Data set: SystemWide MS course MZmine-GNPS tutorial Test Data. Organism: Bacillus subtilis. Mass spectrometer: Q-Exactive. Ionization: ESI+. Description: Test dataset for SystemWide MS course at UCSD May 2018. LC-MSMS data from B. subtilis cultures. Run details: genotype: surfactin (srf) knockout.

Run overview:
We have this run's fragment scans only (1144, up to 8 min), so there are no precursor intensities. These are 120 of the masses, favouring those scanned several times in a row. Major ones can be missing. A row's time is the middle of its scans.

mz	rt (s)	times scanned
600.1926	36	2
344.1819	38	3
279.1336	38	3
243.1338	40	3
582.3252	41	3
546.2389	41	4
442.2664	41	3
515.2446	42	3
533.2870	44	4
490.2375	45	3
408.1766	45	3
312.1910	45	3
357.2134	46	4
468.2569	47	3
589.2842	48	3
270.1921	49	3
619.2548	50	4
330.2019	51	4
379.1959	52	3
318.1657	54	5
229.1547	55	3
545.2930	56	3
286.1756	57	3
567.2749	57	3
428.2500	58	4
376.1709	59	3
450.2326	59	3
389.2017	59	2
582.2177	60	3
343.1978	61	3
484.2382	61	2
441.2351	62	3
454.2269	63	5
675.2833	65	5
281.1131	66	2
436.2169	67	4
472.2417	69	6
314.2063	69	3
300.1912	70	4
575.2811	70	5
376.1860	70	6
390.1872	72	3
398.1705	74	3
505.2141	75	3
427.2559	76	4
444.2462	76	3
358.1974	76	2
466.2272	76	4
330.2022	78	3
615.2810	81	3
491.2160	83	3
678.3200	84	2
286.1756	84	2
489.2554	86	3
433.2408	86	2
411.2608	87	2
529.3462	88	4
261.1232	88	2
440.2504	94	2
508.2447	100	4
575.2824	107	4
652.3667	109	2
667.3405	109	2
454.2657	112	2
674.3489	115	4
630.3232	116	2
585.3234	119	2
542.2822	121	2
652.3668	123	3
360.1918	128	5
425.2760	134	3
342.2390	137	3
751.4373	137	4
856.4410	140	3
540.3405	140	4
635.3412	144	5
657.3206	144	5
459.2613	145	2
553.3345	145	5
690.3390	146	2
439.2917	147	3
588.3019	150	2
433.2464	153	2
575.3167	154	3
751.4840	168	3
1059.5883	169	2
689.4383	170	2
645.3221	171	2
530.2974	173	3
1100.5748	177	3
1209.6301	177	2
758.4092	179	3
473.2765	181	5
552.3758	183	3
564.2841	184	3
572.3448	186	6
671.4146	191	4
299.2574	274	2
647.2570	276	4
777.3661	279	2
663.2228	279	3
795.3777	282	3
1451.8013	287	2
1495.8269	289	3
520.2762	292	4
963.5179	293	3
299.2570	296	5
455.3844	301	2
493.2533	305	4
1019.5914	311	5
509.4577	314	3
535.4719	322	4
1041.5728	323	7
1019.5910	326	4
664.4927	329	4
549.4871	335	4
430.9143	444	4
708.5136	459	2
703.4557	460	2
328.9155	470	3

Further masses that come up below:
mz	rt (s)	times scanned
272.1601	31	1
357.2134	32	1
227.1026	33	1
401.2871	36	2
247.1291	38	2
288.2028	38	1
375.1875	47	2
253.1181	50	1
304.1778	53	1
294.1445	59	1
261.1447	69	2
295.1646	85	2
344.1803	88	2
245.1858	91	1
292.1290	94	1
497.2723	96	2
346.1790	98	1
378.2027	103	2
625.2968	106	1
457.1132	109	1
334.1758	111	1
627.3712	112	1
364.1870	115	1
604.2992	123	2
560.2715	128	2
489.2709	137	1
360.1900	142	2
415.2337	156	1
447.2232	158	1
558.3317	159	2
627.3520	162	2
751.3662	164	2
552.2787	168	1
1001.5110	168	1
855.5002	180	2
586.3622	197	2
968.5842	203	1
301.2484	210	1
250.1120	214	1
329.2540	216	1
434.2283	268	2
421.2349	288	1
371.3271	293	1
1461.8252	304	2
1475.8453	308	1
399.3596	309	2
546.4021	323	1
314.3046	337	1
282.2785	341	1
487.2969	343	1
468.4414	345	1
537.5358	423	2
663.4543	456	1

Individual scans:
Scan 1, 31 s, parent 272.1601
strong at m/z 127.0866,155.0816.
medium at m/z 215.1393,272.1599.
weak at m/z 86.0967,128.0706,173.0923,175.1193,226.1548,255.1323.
[M+H]+ of C12H21N3O4; probably Gly-Pro-Val, CC(C)C(NC(=O)C1CCCN1C(=O)CN)C(=O)O or a near isomer. Estimated probability 0.74. Likely class: Polypeptides.
Peaks: 272.1599 C12H22N3O4+ (precursor) | 215.1393 C10H19N2O3+ (loss of C2H3NO) | 173.0923 C7H13N2O3+ (loss of C5H9NO) | 155.0816 C7H11N2O2+ | 127.0866 C6H11N2O+

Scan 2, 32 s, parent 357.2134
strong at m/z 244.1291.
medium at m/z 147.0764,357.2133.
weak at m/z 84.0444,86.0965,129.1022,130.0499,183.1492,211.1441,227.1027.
Tentatively Ile-Pro-Gln, CCC(C)C(N)C(=O)N1CCCC1C(=O)NC(CCC(N)=O)C(=O)O or a related isomer (C16H28N4O5, [M+H]+). Estimated probability 0.53.
Ranked candidates for C16H28N4O5 [M+H]+: Ile-Pro-Gln, CCC(C)C(N)C(=O)N1CCCC1C(=O)NC(CCC(N)=O)C(=O)O 0.38 | Leu-Pro-Gln, CC(C)CC(N)C(=O)N1CCCC1C(=O)NC(CCC(N)=O)C(=O)O 0.20 | not listed 0.42
Peaks: 357.2133 C16H29N4O5+ (precursor) | 244.1291 C10H18N3O4+ | 227.1027 C10H15N2O4+ | 211.1441 C11H19N2O2+ | 183.1492 C10H19N2O+ | 147.0764 C5H11N2O3+ | 130.0499 C5H8NO3+ | 86.0965 C5H12N+

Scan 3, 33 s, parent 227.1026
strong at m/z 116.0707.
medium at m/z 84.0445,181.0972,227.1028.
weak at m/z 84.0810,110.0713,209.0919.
C10H14N2O4, seen as [M+H]+. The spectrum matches PyroGlu-Pro, O=C1CCC(C(=O)N2CCCC2C(=O)O)N1 (MSI level 2).
Peaks: 227.1028 C10H15N2O4+ (precursor) | 209.0919 C10H13N2O3+ (loss of H2O) | 181.0972 C9H13N2O2+ (loss of CH2O2) | 116.0707 C5H10NO2+ | 84.0810 C5H10N+ | 84.0445 C4H6NO+ from *C1CCC(=O)N1

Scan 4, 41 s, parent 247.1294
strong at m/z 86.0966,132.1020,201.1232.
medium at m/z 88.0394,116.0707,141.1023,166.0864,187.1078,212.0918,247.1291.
Formula C10H18N2O5, ion [M+H]+. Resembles aspartylleucine (CC(C)CC(NC(=O)C(N)CC(=O)O)C(=O)O) but not peak for peak; possibly an isomer.
Peaks: 247.1291 C10H19N2O5+ (precursor) | 212.0918 C10H14NO4+ (loss of H2O + NH3) | 201.1232 C9H17N2O3+ (loss of CH2O2) | 187.1078 C8H15N2O3+ (loss of C2H4O2) | 166.0864 C9H12NO2+ | 141.1023 C7H13N2O+ | 132.1020 C6H14NO2+ | 116.0707 C5H10NO2+ | 88.0394 C3H6NO2+ | 86.0966 C5H12N+

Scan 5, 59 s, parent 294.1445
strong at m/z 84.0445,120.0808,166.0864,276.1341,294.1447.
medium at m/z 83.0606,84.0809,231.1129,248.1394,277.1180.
Tentatively Gln-Phe, NC(=O)CCC(N)C(=O)NC(Cc1ccccc1)C(=O)O or a related isomer (C14H19N3O4, [M+H]+). Estimated probability 0.67.
Peaks: 294.1447 C14H20N3O4+ (precursor) | 277.1180 C14H17N2O4+ (loss of NH3) | 276.1341 C14H18N3O3+ (loss of H2O) | 248.1394 C13H18N3O2+ (loss of CH2O2) | 231.1129 C13H15N2O2+ (loss of CH5NO2) | 166.0864 C9H12NO2+ | 120.0808 C8H10N+ | 84.0809 C5H10N+ | 84.0445 C4H6NO+ | 83.0606 C4H7N2+

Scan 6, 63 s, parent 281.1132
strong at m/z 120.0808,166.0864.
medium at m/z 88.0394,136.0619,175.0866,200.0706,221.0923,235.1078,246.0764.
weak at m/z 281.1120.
C13H16N2O5, seen as [M+H]+. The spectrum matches Asp-Phe, O=C(NC(Cc1ccccc1)C(=O)O)C(N)CC(=O)O (MSI level 2).
Peaks: 281.1120 C13H17N2O5+ (precursor) | 246.0764 C13H12NO4+ (loss of H2O + NH3) | 235.1078 C12H15N2O3+ (loss of CH2O2) | 221.0923 C11H13N2O3+ from *C(N)C(=O)NC(Cc1ccccc1)C(=O)O | 200.0706 C12H10NO2+ | 175.0866 C10H11N2O+ | 166.0864 C9H12NO2+ from *NC(Cc1ccccc1)C(=O)O | 120.0808 C8H10N+ phenylalanine immonium | 88.0394 C3H6NO2+

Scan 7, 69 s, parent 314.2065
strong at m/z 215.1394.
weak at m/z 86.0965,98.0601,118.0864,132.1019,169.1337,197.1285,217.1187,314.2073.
[M+H]+ of C15H27N3O4; probably Val-Pro-Val, CC(C)C(N)C(=O)N1CCCC1C(=O)NC(C(=O)O)C(C)C or a near isomer. Estimated probability 0.71.
Peaks: 314.2073 C15H28N3O4+ (precursor) | 215.1394 C10H19N2O3+ (loss of C5H9NO) | 197.1285 C10H17N2O2+ | 169.1337 C9H17N2O+

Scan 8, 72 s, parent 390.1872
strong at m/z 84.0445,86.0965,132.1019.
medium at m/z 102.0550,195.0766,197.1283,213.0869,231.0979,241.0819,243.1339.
Tentatively Glu-Glu-Leu, CC(C)CC(NC(=O)C(CCC(=O)O)NC(=O)C(N)CCC(=O)O)C(=O)O or a related isomer (C16H27N3O8, [M+H]+). Estimated probability 0.52.
Ranked candidates for C16H27N3O8 [M+H]+: Glu-Glu-Leu, CC(C)CC(NC(=O)C(CCC(=O)O)NC(=O)C(N)CCC(=O)O)C(=O)O 0.34 | Glu-Glu-Ile, CCC(C)C(NC(=O)C(CCC(=O)O)NC(=O)C(N)CCC(=O)O)C(=O)O 0.10 | not listed 0.56
Peaks: 243.1339 C11H19N2O4+ | 241.0819 C10H13N2O5+ | 231.0979 C9H15N2O5+ | 213.0869 C9H13N2O4+ | 197.1283 C10H17N2O2+ | 195.0766 C9H11N2O3+ | 132.1019 C6H14NO2+ | 102.0550 C4H8NO2+ | 86.0965 C5H12N+ | 84.0445 C4H6NO+

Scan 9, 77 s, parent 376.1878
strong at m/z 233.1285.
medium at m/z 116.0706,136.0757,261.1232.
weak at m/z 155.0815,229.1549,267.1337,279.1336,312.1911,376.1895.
[M+H]+ of C19H25N3O5; probably Pro-Tyr-Pro, O=C(NC(Cc1ccc(O)cc1)C(=O)N1CCCC1C(=O)O)C1CCCN1 or a near isomer. Estimated probability 0.71.
Peaks: 376.1895 C19H26N3O5+ (precursor) | 279.1336 C14H19N2O4+ (loss of C5H7NO) | 267.1337 C13H19N2O4+ | 261.1232 C14H17N2O3+ | 233.1285 C13H17N2O2+ | 229.1549 C11H21N2O3+ | 155.0815 C7H11N2O2+ | 136.0757 C8H10NO+ | 116.0706 C5H10NO2+

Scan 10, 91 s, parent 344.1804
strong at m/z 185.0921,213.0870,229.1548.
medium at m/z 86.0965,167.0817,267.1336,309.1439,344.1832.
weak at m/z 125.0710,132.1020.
Tentatively Asp-Pro-Ile, CCC(C)C(NC(=O)C1CCCN1C(=O)C(N)CC(=O)O)C(=O)O or a related isomer (C15H25N3O6, [M+H]+). Estimated probability 0.52.
Ranked candidates for C15H25N3O6 [M+H]+: Asp-Pro-Ile, CCC(C)C(NC(=O)C1CCCN1C(=O)C(N)CC(=O)O)C(=O)O 0.34 | Asp-Pro-Leu, CC(C)CC(NC(=O)C1CCCN1C(=O)C(N)CC(=O)O)C(=O)O 0.16 | not listed 0.50
Peaks: 344.1832 C15H26N3O6+ (precursor) | 309.1439 C15H21N2O5+ (loss of H2O + NH3) | 267.1336 C13H19N2O4+ (loss of C2H7NO2) | 229.1548 C11H21N2O3+ | 213.0870 C9H13N2O4+ | 185.0921 C8H13N2O3+ | 167.0817 C8H11N2O2+ | 132.1020 C6H14NO2+ | 125.0710 C6H9N2O+ | 86.0965 C5H12N+

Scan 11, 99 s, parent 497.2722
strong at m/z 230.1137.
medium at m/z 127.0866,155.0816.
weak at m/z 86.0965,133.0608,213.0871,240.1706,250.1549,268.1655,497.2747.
Tentatively CCC(C)C(NC(=O)C1CCCN1C(=O)CN)C(=O)N1CCCC1C(=O)NC(CC(N)=O)C(=O)O or a related isomer (C22H36N6O7, [M+H]+). Estimated probability 0.52.
Peaks: 497.2747 C22H37N6O7+ (precursor) | 230.1137 C9H16N3O4+ | 213.0871 C9H13N2O4+ | 155.0816 C7H11N2O2+ | 133.0608 C4H9N2O3+ | 127.0866 C6H11N2O+ | 86.0965 C5H12N+

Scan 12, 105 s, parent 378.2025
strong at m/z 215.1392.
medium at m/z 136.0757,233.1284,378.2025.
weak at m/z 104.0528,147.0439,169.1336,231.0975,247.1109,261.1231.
[M+H]+ of C19H27N3O5; probably Tyr-Pro-Val, CC(C)C(NC(=O)C1CCCN1C(=O)C(N)Cc1ccc(O)cc1)C(=O)O or a near isomer. Estimated probability 0.72. Likely class: Carboxylic acids and derivatives.
Peaks: 378.2025 C19H28N3O5+ (precursor) | 261.1231 C14H17N2O3+ | 233.1284 C13H17N2O2+ | 215.1392 C10H19N2O3+ | 136.0757 C8H10NO+

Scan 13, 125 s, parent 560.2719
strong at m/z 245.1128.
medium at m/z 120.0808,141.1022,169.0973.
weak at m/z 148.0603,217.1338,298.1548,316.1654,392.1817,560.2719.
[M+H]+ of C27H37N5O8; probably CC(N)C(=O)N1CCCC1C(=O)NC(Cc1ccccc1)C(=O)N1CCCC1C(=O)NC(CCC(=O)O)C(=O)O or a near isomer. Estimated probability 0.77.
Peaks: 560.2719 C27H38N5O8+ (precursor) | 392.1817 C19H26N3O6+ | 316.1654 C17H22N3O3+ | 245.1128 C10H17N2O5+ | 217.1338 C13H17N2O+ | 169.0973 C8H13N2O2+ | 141.1022 C7H13N2O+ | 120.0808 C8H10N+

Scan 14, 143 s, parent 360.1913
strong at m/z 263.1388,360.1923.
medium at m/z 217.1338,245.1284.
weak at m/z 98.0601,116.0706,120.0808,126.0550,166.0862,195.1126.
Tentatively Pro-Pro-Phe, O=C(O)C(Cc1ccccc1)NC(=O)C1CCCN1C(=O)C1CCCN1 or a related isomer (C19H25N3O4, [M+H]+). Estimated probability 0.57. Likely class: Polypeptides.
Peaks: 360.1923 C19H26N3O4+ (precursor) | 263.1388 C14H19N2O3+ (loss of C5H7NO) | 245.1284 C14H17N2O2+ | 217.1338 C13H17N2O+ | 195.1126 C10H15N2O2+ | 166.0862 C9H12NO2+ | 126.0550 C6H8NO2+ | 120.0808 C8H10N+ | 116.0706 C5H10NO2+ | 98.0601 C5H8NO+

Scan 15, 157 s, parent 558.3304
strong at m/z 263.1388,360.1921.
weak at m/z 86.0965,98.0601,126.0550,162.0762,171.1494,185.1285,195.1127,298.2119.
Tentatively CC(C)C(N)C(=O)NC(C(=O)N1CCCC1C(=O)N1CCCC1C(=O)NC(Cc1ccccc1)C(=O)O)C(C)C or a related isomer (C29H43N5O6, [M+H]+). Estimated probability 0.65.
Peaks: 360.1921 C19H26N3O4+ | 298.2119 C15H28N3O3+ | 263.1388 C14H19N2O3+ | 195.1127 C10H15N2O2+ | 185.1285 C9H17N2O2+ | 171.1494 C9H19N2O+ | 162.0762 C6H12NO4+ | 126.0550 C6H8NO2+ | 98.0601 C5H8NO+ | 86.0965 C5H12N+

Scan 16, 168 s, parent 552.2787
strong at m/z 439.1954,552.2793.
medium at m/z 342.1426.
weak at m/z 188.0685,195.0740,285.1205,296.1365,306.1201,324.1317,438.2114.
Tentatively CC(C)CC(NC(=O)C1CCCN1C(=O)C(Cc1ccccc1)NC(=O)C1CCCN1C(=O)CN)C(=O)O or a related isomer (C27H39N5O6, [M+Na]+). Estimated probability 0.52. Likely class: Polypeptides.
Peaks: 552.2793 C27H39N5NaO6+ (precursor) | 439.1954 C21H28N4NaO5+ | 438.2114 C21H29N5NaO4+ | 342.1426 C16H21N3NaO4+ | 195.0740 C7H12N2NaO3+

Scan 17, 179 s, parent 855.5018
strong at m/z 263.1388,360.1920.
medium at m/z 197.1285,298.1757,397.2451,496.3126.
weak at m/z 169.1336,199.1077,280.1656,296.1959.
Tentatively CC(C)C(NC(=O)C(NC(=O)C1CCCN1C(=O)C(N)C(C)O)C(C)C)C(=O)NC(C(=O)N1CCCC1C(=O)N1CCCC1C(=O)NC(Cc1ccccc1)C(=O)O)C(C)C or a related isomer (C43H66N8O10, [M+H]+). Estimated probability 0.64. Likely class: Polypeptides.
Peaks: 298.1757 C14H24N3O4+ | 280.1656 C14H22N3O3+ | 263.1388 C14H19N2O3+ | 199.1077 C9H15N2O3+ | 197.1285 C10H17N2O2+ | 169.1336 C9H17N2O+

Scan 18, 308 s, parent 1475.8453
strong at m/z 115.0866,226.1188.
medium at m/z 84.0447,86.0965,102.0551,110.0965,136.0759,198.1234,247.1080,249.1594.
Tentatively CCC(C)CCCCCCCCCCCCC(=O)NC(CCC(=O)O)C(=O)NC(CCCN)C(=O)NC1Cc2ccc(cc2)OC(=O)C(C(C)CC)NC(=O)C(Cc2ccc(O)cc2)NC(=O)C(CCC(N)=O)NC(=O)C2CCCN2C(=O)C(C)(C)NC(=O)C(CCC(=O)O)NC(=O)C(C(C)O)NC1=O or a related isomer (C74H114N12O19, [M+H]+). Estimated probability 0.52.
Peaks: 249.1594 C14H21N2O2+ | 247.1080 C13H15N2O3+ | 226.1188 C10H16N3O3+ | 198.1234 C9H16N3O2+ | 136.0759 C8H10NO+ | 115.0866 C5H11N2O+ | 110.0965 C7H12N+ | 102.0551 C4H8NO2+ | 86.0965 C5H12N+ | 84.0447 C4H6NO+

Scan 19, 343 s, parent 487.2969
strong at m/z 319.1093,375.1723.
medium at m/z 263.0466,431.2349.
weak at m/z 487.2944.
[M+H]+ of C29H43O4P; best candidate, uncertain: CC(C)(C)c1cc2c(c(C(C)(C)C)c1)OP(=O)(O)Oc1c(cc(C(C)(C)C)cc1C(C)(C)C)C2. Estimated probability 0.54.
Ranked candidates for C29H43O4P [M+H]+: CC(C)(C)c1cc2c(c(C(C)(C)C)c1)OP(=O)(O)Oc1c(cc(C(C)(C)C)cc1C(C)(C)C)C2 0.54 | CC(C)(C)c1ccc2c(C(C)(C)C)c1Cc1c(C(C)(C)C)ccc(c1C(C)(C)C)OP(=O)(O)O2 0.04 | COP1(=O)Oc2c(cc(C(C)(C)C)cc2C(C)(C)C)-c2cc(C(C)(C)C)cc(C(C)(C)C)c2O1 0.04 | CC(C)(C)c1cc2c(c(C(C)(C)C)c1)Cc1c(cc(C(C)(C)C)cc1C(C)(C)C)OP(=O)(O)O2 0.04 | not listed 0.34
Peaks: 487.2944 C29H44O4P+ (precursor) | 431.2349 C25H36O4P+ (loss of C4H8) | 375.1723 C21H28O4P+ | 319.1093 C17H20O4P+ | 263.0466 C13H12O4P+

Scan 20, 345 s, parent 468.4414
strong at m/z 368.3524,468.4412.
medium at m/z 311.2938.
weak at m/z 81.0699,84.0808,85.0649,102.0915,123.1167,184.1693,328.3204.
[M+H]+ of C29H57NO3; probably CCCCCCCCCCCCCCCCCC(=O)OCCN1C(C)(C)CC(O)CC1(C)C or a near isomer. Estimated probability 0.71.
Peaks: 468.4412 C29H58NO3+ (precursor) | 368.3524 C23H46NO2+ | 328.3204 C20H42NO2+ | 311.2938 C20H39O2+ | 102.0915 C5H12NO+

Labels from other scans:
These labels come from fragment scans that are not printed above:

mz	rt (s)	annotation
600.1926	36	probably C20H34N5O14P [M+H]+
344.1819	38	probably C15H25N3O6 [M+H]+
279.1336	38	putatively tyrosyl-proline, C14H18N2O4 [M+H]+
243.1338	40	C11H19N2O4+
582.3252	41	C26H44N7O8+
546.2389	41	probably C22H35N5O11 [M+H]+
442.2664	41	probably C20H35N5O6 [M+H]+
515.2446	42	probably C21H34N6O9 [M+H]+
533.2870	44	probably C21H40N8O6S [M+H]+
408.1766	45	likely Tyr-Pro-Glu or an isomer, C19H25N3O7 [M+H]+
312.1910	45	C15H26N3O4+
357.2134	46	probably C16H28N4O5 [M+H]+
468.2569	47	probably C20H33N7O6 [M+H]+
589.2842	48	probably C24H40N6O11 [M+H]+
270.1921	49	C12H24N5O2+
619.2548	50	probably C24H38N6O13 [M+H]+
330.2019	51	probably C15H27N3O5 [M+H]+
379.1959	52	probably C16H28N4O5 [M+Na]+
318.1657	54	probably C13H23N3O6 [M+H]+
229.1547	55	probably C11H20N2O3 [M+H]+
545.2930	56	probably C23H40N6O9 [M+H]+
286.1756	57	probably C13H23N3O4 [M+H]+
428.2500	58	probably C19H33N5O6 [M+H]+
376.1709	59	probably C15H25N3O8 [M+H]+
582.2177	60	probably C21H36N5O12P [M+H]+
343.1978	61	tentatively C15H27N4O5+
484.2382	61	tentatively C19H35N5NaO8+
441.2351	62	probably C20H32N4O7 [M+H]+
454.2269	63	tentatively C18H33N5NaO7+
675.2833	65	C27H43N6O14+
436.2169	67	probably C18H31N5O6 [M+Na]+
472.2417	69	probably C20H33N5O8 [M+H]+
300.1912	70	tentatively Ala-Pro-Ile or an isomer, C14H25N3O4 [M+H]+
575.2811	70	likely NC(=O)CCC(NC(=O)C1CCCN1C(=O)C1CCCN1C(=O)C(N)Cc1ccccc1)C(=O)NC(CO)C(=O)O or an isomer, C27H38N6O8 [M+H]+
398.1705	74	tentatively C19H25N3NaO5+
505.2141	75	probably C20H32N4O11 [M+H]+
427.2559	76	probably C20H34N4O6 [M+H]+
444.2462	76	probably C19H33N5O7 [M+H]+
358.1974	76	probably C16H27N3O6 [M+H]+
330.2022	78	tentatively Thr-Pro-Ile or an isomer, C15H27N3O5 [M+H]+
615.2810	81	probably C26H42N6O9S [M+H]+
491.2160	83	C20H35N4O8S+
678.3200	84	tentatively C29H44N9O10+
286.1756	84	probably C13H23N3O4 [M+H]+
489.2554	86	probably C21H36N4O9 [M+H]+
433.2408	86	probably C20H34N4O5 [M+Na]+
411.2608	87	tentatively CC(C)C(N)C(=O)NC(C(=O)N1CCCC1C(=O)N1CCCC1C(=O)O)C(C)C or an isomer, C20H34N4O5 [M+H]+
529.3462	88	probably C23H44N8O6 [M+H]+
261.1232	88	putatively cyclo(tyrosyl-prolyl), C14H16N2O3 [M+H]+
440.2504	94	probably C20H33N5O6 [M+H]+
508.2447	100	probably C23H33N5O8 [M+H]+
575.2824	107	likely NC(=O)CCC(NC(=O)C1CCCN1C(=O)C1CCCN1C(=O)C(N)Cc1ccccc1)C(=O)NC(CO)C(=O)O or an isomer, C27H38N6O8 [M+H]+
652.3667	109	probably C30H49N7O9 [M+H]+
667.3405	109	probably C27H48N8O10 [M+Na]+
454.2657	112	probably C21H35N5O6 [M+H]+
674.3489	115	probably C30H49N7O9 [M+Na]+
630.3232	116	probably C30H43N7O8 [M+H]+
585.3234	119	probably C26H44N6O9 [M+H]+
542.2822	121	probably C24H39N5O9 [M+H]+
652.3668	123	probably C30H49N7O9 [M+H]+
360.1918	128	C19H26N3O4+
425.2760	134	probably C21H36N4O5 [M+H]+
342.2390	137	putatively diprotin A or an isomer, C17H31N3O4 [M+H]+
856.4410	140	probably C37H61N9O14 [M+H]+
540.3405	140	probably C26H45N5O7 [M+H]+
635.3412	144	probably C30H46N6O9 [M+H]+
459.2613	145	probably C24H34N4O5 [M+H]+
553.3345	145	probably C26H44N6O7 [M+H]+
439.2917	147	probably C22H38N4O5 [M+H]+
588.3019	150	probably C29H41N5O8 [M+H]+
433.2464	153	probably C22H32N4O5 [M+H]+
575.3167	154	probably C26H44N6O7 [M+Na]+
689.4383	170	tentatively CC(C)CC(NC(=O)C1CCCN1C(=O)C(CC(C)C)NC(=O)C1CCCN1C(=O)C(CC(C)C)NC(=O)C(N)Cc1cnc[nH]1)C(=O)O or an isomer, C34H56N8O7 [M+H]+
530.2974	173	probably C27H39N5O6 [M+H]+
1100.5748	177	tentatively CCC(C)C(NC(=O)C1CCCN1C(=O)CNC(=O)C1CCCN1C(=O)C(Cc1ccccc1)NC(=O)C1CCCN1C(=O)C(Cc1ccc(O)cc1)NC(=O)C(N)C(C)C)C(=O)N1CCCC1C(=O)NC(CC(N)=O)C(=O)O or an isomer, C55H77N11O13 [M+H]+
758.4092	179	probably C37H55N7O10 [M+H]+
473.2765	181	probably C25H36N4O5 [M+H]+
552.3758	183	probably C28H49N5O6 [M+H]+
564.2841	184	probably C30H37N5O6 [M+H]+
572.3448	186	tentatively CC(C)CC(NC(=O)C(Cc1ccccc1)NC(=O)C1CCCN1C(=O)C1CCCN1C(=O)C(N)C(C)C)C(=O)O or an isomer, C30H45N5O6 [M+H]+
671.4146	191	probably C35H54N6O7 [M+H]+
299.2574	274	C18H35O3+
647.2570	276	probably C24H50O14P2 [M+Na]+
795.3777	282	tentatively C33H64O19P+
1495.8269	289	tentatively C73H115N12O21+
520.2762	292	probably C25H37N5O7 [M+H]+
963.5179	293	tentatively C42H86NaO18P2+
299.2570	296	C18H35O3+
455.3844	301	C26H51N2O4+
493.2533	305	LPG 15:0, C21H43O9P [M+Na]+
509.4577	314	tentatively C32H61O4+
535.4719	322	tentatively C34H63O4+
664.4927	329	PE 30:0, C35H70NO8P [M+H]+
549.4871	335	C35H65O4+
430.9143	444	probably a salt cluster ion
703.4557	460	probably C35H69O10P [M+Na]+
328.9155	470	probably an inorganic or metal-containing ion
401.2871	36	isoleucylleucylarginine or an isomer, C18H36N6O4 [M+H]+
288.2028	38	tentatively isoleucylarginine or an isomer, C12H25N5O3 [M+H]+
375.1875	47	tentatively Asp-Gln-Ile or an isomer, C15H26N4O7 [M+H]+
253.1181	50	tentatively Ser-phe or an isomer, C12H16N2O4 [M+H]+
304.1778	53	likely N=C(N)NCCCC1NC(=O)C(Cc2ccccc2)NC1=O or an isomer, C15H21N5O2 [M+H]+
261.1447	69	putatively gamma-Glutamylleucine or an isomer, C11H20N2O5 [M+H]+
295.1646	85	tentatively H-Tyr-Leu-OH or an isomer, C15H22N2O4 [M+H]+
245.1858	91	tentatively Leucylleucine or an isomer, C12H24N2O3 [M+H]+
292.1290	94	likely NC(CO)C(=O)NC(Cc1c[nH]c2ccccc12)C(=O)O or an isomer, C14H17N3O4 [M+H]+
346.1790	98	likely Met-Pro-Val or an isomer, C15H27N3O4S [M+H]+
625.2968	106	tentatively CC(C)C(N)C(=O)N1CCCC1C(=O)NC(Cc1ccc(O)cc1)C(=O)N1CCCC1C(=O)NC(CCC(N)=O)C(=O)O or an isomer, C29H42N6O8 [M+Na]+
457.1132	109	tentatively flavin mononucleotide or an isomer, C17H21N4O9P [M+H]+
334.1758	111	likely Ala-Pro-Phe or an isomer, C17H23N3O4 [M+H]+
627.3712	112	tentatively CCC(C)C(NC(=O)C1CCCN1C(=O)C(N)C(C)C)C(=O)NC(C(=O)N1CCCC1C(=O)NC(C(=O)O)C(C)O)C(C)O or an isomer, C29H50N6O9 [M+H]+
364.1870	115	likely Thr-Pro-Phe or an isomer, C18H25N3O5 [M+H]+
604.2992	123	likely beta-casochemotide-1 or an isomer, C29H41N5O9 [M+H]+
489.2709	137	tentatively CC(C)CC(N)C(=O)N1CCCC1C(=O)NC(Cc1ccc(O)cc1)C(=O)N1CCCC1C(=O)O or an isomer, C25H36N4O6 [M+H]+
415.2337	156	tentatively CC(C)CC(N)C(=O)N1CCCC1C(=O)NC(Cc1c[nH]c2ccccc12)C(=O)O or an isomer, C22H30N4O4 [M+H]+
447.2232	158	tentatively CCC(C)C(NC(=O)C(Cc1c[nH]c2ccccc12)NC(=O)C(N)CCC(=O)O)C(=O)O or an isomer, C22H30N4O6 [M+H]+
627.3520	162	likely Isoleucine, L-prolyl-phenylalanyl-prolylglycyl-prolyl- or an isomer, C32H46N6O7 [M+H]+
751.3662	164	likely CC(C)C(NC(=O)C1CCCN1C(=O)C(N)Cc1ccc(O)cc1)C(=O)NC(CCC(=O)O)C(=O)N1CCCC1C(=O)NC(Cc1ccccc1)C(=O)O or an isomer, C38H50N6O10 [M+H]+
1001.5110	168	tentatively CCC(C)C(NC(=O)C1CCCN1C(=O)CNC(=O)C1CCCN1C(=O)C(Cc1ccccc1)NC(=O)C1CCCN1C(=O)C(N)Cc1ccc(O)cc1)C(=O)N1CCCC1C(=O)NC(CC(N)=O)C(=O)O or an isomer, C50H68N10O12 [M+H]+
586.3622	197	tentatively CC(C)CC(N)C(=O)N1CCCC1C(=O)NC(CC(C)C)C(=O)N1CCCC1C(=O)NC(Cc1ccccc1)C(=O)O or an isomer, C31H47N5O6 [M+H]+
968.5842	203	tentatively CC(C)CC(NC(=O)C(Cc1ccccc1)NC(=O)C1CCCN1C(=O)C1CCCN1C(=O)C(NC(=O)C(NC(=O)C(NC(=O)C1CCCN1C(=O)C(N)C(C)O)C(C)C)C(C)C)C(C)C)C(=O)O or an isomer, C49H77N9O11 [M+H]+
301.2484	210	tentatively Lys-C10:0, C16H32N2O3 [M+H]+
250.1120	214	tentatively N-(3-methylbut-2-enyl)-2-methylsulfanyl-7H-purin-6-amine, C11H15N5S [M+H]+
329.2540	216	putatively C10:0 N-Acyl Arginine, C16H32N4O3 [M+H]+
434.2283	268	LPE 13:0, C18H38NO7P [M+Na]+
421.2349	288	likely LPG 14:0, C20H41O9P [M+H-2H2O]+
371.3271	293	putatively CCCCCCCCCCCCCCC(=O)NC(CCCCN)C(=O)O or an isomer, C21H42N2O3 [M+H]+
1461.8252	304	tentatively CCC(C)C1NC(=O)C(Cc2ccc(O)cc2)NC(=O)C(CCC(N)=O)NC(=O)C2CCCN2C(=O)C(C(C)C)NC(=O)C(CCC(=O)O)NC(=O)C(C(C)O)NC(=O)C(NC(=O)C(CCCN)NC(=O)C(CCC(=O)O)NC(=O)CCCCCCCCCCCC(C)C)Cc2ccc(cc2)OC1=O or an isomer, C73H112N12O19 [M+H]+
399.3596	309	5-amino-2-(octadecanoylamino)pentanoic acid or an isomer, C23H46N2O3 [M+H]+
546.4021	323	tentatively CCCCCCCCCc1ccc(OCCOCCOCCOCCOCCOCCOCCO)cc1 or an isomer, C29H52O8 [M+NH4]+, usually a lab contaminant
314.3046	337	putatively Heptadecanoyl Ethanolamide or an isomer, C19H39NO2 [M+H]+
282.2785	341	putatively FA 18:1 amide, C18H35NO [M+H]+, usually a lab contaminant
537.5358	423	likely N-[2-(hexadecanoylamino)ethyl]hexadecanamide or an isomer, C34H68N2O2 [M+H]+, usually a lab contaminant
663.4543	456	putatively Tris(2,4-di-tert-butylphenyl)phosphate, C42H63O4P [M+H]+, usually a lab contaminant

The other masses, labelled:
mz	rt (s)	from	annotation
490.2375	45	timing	probably [M+Na]+ of the molecule that gives 468.2569 (C20H33N7O6)
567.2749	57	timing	probably [M+Na]+ of the molecule that gives 545.2930 (C23H40N6O9)
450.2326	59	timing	probably [M+Na]+ of the molecule that gives 428.2500 (C19H33N5O6)
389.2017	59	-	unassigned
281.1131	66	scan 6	putatively Asp-Phe, C13H16N2O5 [M+H]+
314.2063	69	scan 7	likely Val-Pro-Val or an isomer, C15H27N3O4 [M+H]+
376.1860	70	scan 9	likely Pro-Tyr-Pro or an isomer, C19H25N3O5 [M+H]+
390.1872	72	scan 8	tentatively Glu-Glu-Leu or an isomer, C16H27N3O8 [M+H]+
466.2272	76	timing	probably [M+Na]+ of the molecule that gives 444.2462 (C19H33N5O7)
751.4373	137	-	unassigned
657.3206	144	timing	probably [M+Na]+ of the molecule that gives 635.3412 (C30H46N6O9)
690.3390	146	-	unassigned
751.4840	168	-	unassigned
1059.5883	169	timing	probably [2M+H]+ of the molecule that gives 552.2787 (C27H39N5O6)
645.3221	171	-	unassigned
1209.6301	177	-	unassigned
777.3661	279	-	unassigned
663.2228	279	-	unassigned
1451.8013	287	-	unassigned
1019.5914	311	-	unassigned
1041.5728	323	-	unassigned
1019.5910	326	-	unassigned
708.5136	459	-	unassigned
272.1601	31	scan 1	likely Gly-Pro-Val or an isomer, C12H21N3O4 [M+H]+
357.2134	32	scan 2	tentatively Ile-Pro-Gln or an isomer, C16H28N4O5 [M+H]+
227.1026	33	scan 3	putatively PyroGlu-Pro, C10H14N2O4 [M+H]+
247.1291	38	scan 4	tentatively aspartylleucine or an isomer, C10H18N2O5 [M+H]+
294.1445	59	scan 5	tentatively Gln-Phe or an isomer, C14H19N3O4 [M+H]+
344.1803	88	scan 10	tentatively Asp-Pro-Ile or an isomer, C15H25N3O6 [M+H]+
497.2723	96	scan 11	tentatively CCC(C)C(NC(=O)C1CCCN1C(=O)CN)C(=O)N1CCCC1C(=O)NC(CC(N)=O)C(=O)O or an isomer, C22H36N6O7 [M+H]+
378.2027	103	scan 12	likely Tyr-Pro-Val or an isomer, C19H27N3O5 [M+H]+
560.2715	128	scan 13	likely CC(N)C(=O)N1CCCC1C(=O)NC(Cc1ccccc1)C(=O)N1CCCC1C(=O)NC(CCC(=O)O)C(=O)O or an isomer, C27H37N5O8 [M+H]+
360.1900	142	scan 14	tentatively Pro-Pro-Phe or an isomer, C19H25N3O4 [M+H]+
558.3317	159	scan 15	tentatively CC(C)C(N)C(=O)NC(C(=O)N1CCCC1C(=O)N1CCCC1C(=O)NC(Cc1ccccc1)C(=O)O)C(C)C or an isomer, C29H43N5O6 [M+H]+
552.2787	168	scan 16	tentatively CC(C)CC(NC(=O)C1CCCN1C(=O)C(Cc1ccccc1)NC(=O)C1CCCN1C(=O)CN)C(=O)O or an isomer, C27H39N5O6 [M+Na]+
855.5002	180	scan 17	tentatively CC(C)C(NC(=O)C(NC(=O)C1CCCN1C(=O)C(N)C(C)O)C(C)C)C(=O)NC(C(=O)N1CCCC1C(=O)N1CCCC1C(=O)NC(Cc1ccccc1)C(=O)O)C(C)C or an isomer, C43H66N8O10 [M+H]+
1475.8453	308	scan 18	tentatively CCC(C)CCCCCCCCCCCCC(=O)NC(CCC(=O)O)C(=O)NC(CCCN)C(=O)NC1Cc2ccc(cc2)OC(=O)C(C(C)CC)NC(=O)C(Cc2ccc(O)cc2)NC(=O)C(CCC(N)=O)NC(=O)C2CCCN2C(=O)C(C)(C)NC(=O)C(CCC(=O)O)NC(=O)C(C(C)O)NC1=O or an isomer, C74H114N12O19 [M+H]+
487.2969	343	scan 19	tentatively CC(C)(C)c1cc2c(c(C(C)(C)C)c1)OP(=O)(O)Oc1c(cc(C(C)(C)C)cc1C(C)(C)C)C2, C29H43O4P [M+H]+, usually a lab contaminant
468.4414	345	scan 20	likely CCCCCCCCCCCCCCCCCC(=O)OCCN1C(C)(C)CC(O)CC1(C)C or an isomer, C29H57NO3 [M+H]+, usually a lab contaminant

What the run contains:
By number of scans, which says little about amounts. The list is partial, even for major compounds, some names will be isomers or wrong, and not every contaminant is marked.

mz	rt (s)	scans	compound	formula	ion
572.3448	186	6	tentatively CC(C)CC(NC(=O)C(Cc1ccccc1)NC(=O)C1CCCN1C(=O)C1CCCN1C(=O)C(N)C(C)C)C(=O)O or an isomer	C30H45N5O6	[M+H]+
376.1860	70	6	likely Pro-Tyr-Pro or an isomer	C19H25N3O5	[M+H]+
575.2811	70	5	likely NC(=O)CCC(NC(=O)C1CCCN1C(=O)C1CCCN1C(=O)C(N)Cc1ccccc1)C(=O)NC(CO)C(=O)O or an isomer	C27H38N6O8	[M+H]+
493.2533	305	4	LPG 15:0	C21H43O9P	[M+Na]+
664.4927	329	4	PE 30:0	C35H70NO8P	[M+H]+
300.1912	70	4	tentatively Ala-Pro-Ile or an isomer	C14H25N3O4	[M+H]+
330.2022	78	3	tentatively Thr-Pro-Ile or an isomer	C15H27N3O5	[M+H]+
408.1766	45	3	likely Tyr-Pro-Glu or an isomer	C19H25N3O7	[M+H]+
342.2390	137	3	putatively diprotin A or an isomer	C17H31N3O4	[M+H]+
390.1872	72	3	tentatively Glu-Glu-Leu or an isomer	C16H27N3O8	[M+H]+
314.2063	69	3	likely Val-Pro-Val or an isomer	C15H27N3O4	[M+H]+
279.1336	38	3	putatively tyrosyl-proline	C14H18N2O4	[M+H]+
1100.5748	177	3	tentatively CCC(C)C(NC(=O)C1CCCN1C(=O)CNC(=O)C1CCCN1C(=O)C(Cc1ccccc1)NC(=O)C1CCCN1C(=O)C(Cc1ccc(O)cc1)NC(=O)C(N)C(C)C)C(=O)N1CCCC1C(=O)NC(CC(N)=O)C(=O)O or an isomer	C55H77N11O13	[M+H]+
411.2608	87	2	tentatively CC(C)C(N)C(=O)NC(C(=O)N1CCCC1C(=O)N1CCCC1C(=O)O)C(C)C or an isomer	C20H34N4O5	[M+H]+
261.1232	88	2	putatively cyclo(tyrosyl-prolyl)	C14H16N2O3	[M+H]+
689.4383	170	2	tentatively CC(C)CC(NC(=O)C1CCCN1C(=O)C(CC(C)C)NC(=O)C1CCCN1C(=O)C(CC(C)C)NC(=O)C(N)Cc1cnc[nH]1)C(=O)O or an isomer	C34H56N8O7	[M+H]+
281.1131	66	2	putatively Asp-Phe	C13H16N2O5	[M+H]+
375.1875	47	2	tentatively Asp-Gln-Ile or an isomer	C15H26N4O7	[M+H]+
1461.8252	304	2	tentatively CCC(C)C1NC(=O)C(Cc2ccc(O)cc2)NC(=O)C(CCC(N)=O)NC(=O)C2CCCN2C(=O)C(C(C)C)NC(=O)C(CCC(=O)O)NC(=O)C(C(C)O)NC(=O)C(NC(=O)C(CCCN)NC(=O)C(CCC(=O)O)NC(=O)CCCCCCCCCCCC(C)C)Cc2ccc(cc2)OC1=O or an isomer	C73H112N12O19	[M+H]+
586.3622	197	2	tentatively CC(C)CC(N)C(=O)N1CCCC1C(=O)NC(CC(C)C)C(=O)N1CCCC1C(=O)NC(Cc1ccccc1)C(=O)O or an isomer	C31H47N5O6	[M+H]+
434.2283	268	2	LPE 13:0	C18H38NO7P	[M+Na]+
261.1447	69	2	putatively gamma-Glutamylleucine or an isomer	C11H20N2O5	[M+H]+
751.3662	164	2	likely CC(C)C(NC(=O)C1CCCN1C(=O)C(N)Cc1ccc(O)cc1)C(=O)NC(CCC(=O)O)C(=O)N1CCCC1C(=O)NC(Cc1ccccc1)C(=O)O or an isomer	C38H50N6O10	[M+H]+
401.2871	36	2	isoleucylleucylarginine or an isomer	C18H36N6O4	[M+H]+
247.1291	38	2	tentatively aspartylleucine or an isomer	C10H18N2O5	[M+H]+
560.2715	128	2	likely CC(N)C(=O)N1CCCC1C(=O)NC(Cc1ccccc1)C(=O)N1CCCC1C(=O)NC(CCC(=O)O)C(=O)O or an isomer	C27H37N5O8	[M+H]+
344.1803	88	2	tentatively Asp-Pro-Ile or an isomer	C15H25N3O6	[M+H]+
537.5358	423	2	likely N-[2-(hexadecanoylamino)ethyl]hexadecanamide or an isomer, usually a lab contaminant	C34H68N2O2	[M+H]+
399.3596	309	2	5-amino-2-(octadecanoylamino)pentanoic acid or an isomer	C23H46N2O3	[M+H]+
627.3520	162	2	likely Isoleucine, L-prolyl-phenylalanyl-prolylglycyl-prolyl- or an isomer	C32H46N6O7	[M+H]+
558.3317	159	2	tentatively CC(C)C(N)C(=O)NC(C(=O)N1CCCC1C(=O)N1CCCC1C(=O)NC(Cc1ccccc1)C(=O)O)C(C)C or an isomer	C29H43N5O6	[M+H]+
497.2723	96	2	tentatively CCC(C)C(NC(=O)C1CCCN1C(=O)CN)C(=O)N1CCCC1C(=O)NC(CC(N)=O)C(=O)O or an isomer	C22H36N6O7	[M+H]+
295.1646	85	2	tentatively H-Tyr-Leu-OH or an isomer	C15H22N2O4	[M+H]+
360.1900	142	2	tentatively Pro-Pro-Phe or an isomer	C19H25N3O4	[M+H]+
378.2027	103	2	likely Tyr-Pro-Val or an isomer	C19H27N3O5	[M+H]+
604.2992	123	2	likely beta-casochemotide-1 or an isomer	C29H41N5O9	[M+H]+
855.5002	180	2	tentatively CC(C)C(NC(=O)C(NC(=O)C1CCCN1C(=O)C(N)C(C)O)C(C)C)C(=O)NC(C(=O)N1CCCC1C(=O)N1CCCC1C(=O)NC(Cc1ccccc1)C(=O)O)C(C)C or an isomer	C43H66N8O10	[M+H]+
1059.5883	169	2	tentatively CC(C)CC(NC(=O)C1CCCN1C(=O)C(Cc1ccccc1)NC(=O)C1CCCN1C(=O)CN)C(=O)O or an isomer	C27H39N5O6	probably [2M+H]+
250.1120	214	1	tentatively N-(3-methylbut-2-enyl)-2-methylsulfanyl-7H-purin-6-amine	C11H15N5S	[M+H]+
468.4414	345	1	likely CCCCCCCCCCCCCCCCCC(=O)OCCN1C(C)(C)CC(O)CC1(C)C or an isomer, usually a lab contaminant	C29H57NO3	[M+H]+
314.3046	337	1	putatively Heptadecanoyl Ethanolamide or an isomer	C19H39NO2	[M+H]+
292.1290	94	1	likely NC(CO)C(=O)NC(Cc1c[nH]c2ccccc12)C(=O)O or an isomer	C14H17N3O4	[M+H]+
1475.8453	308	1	tentatively CCC(C)CCCCCCCCCCCCC(=O)NC(CCC(=O)O)C(=O)NC(CCCN)C(=O)NC1Cc2ccc(cc2)OC(=O)C(C(C)CC)NC(=O)C(Cc2ccc(O)cc2)NC(=O)C(CCC(N)=O)NC(=O)C2CCCN2C(=O)C(C)(C)NC(=O)C(CCC(=O)O)NC(=O)C(C(C)O)NC1=O or an isomer	C74H114N12O19	[M+H]+
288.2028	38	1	tentatively isoleucylarginine or an isomer	C12H25N5O3	[M+H]+
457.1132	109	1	tentatively flavin mononucleotide or an isomer	C17H21N4O9P	[M+H]+
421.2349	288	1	likely LPG 14:0	C20H41O9P	[M+H-2H2O]+
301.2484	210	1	tentatively Lys-C10:0	C16H32N2O3	[M+H]+
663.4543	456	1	putatively Tris(2,4-di-tert-butylphenyl)phosphate, usually a lab contaminant	C42H63O4P	[M+H]+
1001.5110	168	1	tentatively CCC(C)C(NC(=O)C1CCCN1C(=O)CNC(=O)C1CCCN1C(=O)C(Cc1ccccc1)NC(=O)C1CCCN1C(=O)C(N)Cc1ccc(O)cc1)C(=O)N1CCCC1C(=O)NC(CC(N)=O)C(=O)O or an isomer	C50H68N10O12	[M+H]+
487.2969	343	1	tentatively CC(C)(C)c1cc2c(c(C(C)(C)C)c1)OP(=O)(O)Oc1c(cc(C(C)(C)C)cc1C(C)(C)C)C2, usually a lab contaminant	C29H43O4P	[M+H]+
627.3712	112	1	tentatively CCC(C)C(NC(=O)C1CCCN1C(=O)C(N)C(C)C)C(=O)NC(C(=O)N1CCCC1C(=O)NC(C(=O)O)C(C)O)C(C)O or an isomer	C29H50N6O9	[M+H]+
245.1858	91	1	tentatively Leucylleucine or an isomer	C12H24N2O3	[M+H]+
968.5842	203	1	tentatively CC(C)CC(NC(=O)C(Cc1ccccc1)NC(=O)C1CCCN1C(=O)C1CCCN1C(=O)C(NC(=O)C(NC(=O)C(NC(=O)C1CCCN1C(=O)C(N)C(C)O)C(C)C)C(C)C)C(C)C)C(=O)O or an isomer	C49H77N9O11	[M+H]+
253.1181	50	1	tentatively Ser-phe or an isomer	C12H16N2O4	[M+H]+
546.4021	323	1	tentatively CCCCCCCCCc1ccc(OCCOCCOCCOCCOCCOCCOCCO)cc1 or an isomer, usually a lab contaminant	C29H52O8	[M+NH4]+
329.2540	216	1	putatively C10:0 N-Acyl Arginine	C16H32N4O3	[M+H]+
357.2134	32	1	tentatively Ile-Pro-Gln or an isomer	C16H28N4O5	[M+H]+
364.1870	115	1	likely Thr-Pro-Phe or an isomer	C18H25N3O5	[M+H]+
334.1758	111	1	likely Ala-Pro-Phe or an isomer	C17H23N3O4	[M+H]+
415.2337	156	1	tentatively CC(C)CC(N)C(=O)N1CCCC1C(=O)NC(Cc1c[nH]c2ccccc12)C(=O)O or an isomer	C22H30N4O4	[M+H]+
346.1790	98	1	likely Met-Pro-Val or an isomer	C15H27N3O4S	[M+H]+
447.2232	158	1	tentatively CCC(C)C(NC(=O)C(Cc1c[nH]c2ccccc12)NC(=O)C(N)CCC(=O)O)C(=O)O or an isomer	C22H30N4O6	[M+H]+
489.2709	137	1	tentatively CC(C)CC(N)C(=O)N1CCCC1C(=O)NC(Cc1ccc(O)cc1)C(=O)N1CCCC1C(=O)O or an isomer	C25H36N4O6	[M+H]+
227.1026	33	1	putatively PyroGlu-Pro	C10H14N2O4	[M+H]+
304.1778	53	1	likely N=C(N)NCCCC1NC(=O)C(Cc2ccccc2)NC1=O or an isomer	C15H21N5O2	[M+H]+
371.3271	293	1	putatively CCCCCCCCCCCCCCC(=O)NC(CCCCN)C(=O)O or an isomer	C21H42N2O3	[M+H]+
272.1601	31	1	likely Gly-Pro-Val or an isomer	C12H21N3O4	[M+H]+
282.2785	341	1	putatively FA 18:1 amide, usually a lab contaminant	C18H35NO	[M+H]+
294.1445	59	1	tentatively Gln-Phe or an isomer	C14H19N3O4	[M+H]+
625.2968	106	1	tentatively CC(C)C(N)C(=O)N1CCCC1C(=O)NC(Cc1ccc(O)cc1)C(=O)N1CCCC1C(=O)NC(CCC(N)=O)C(=O)O or an isomer	C29H42N6O8	[M+Na]+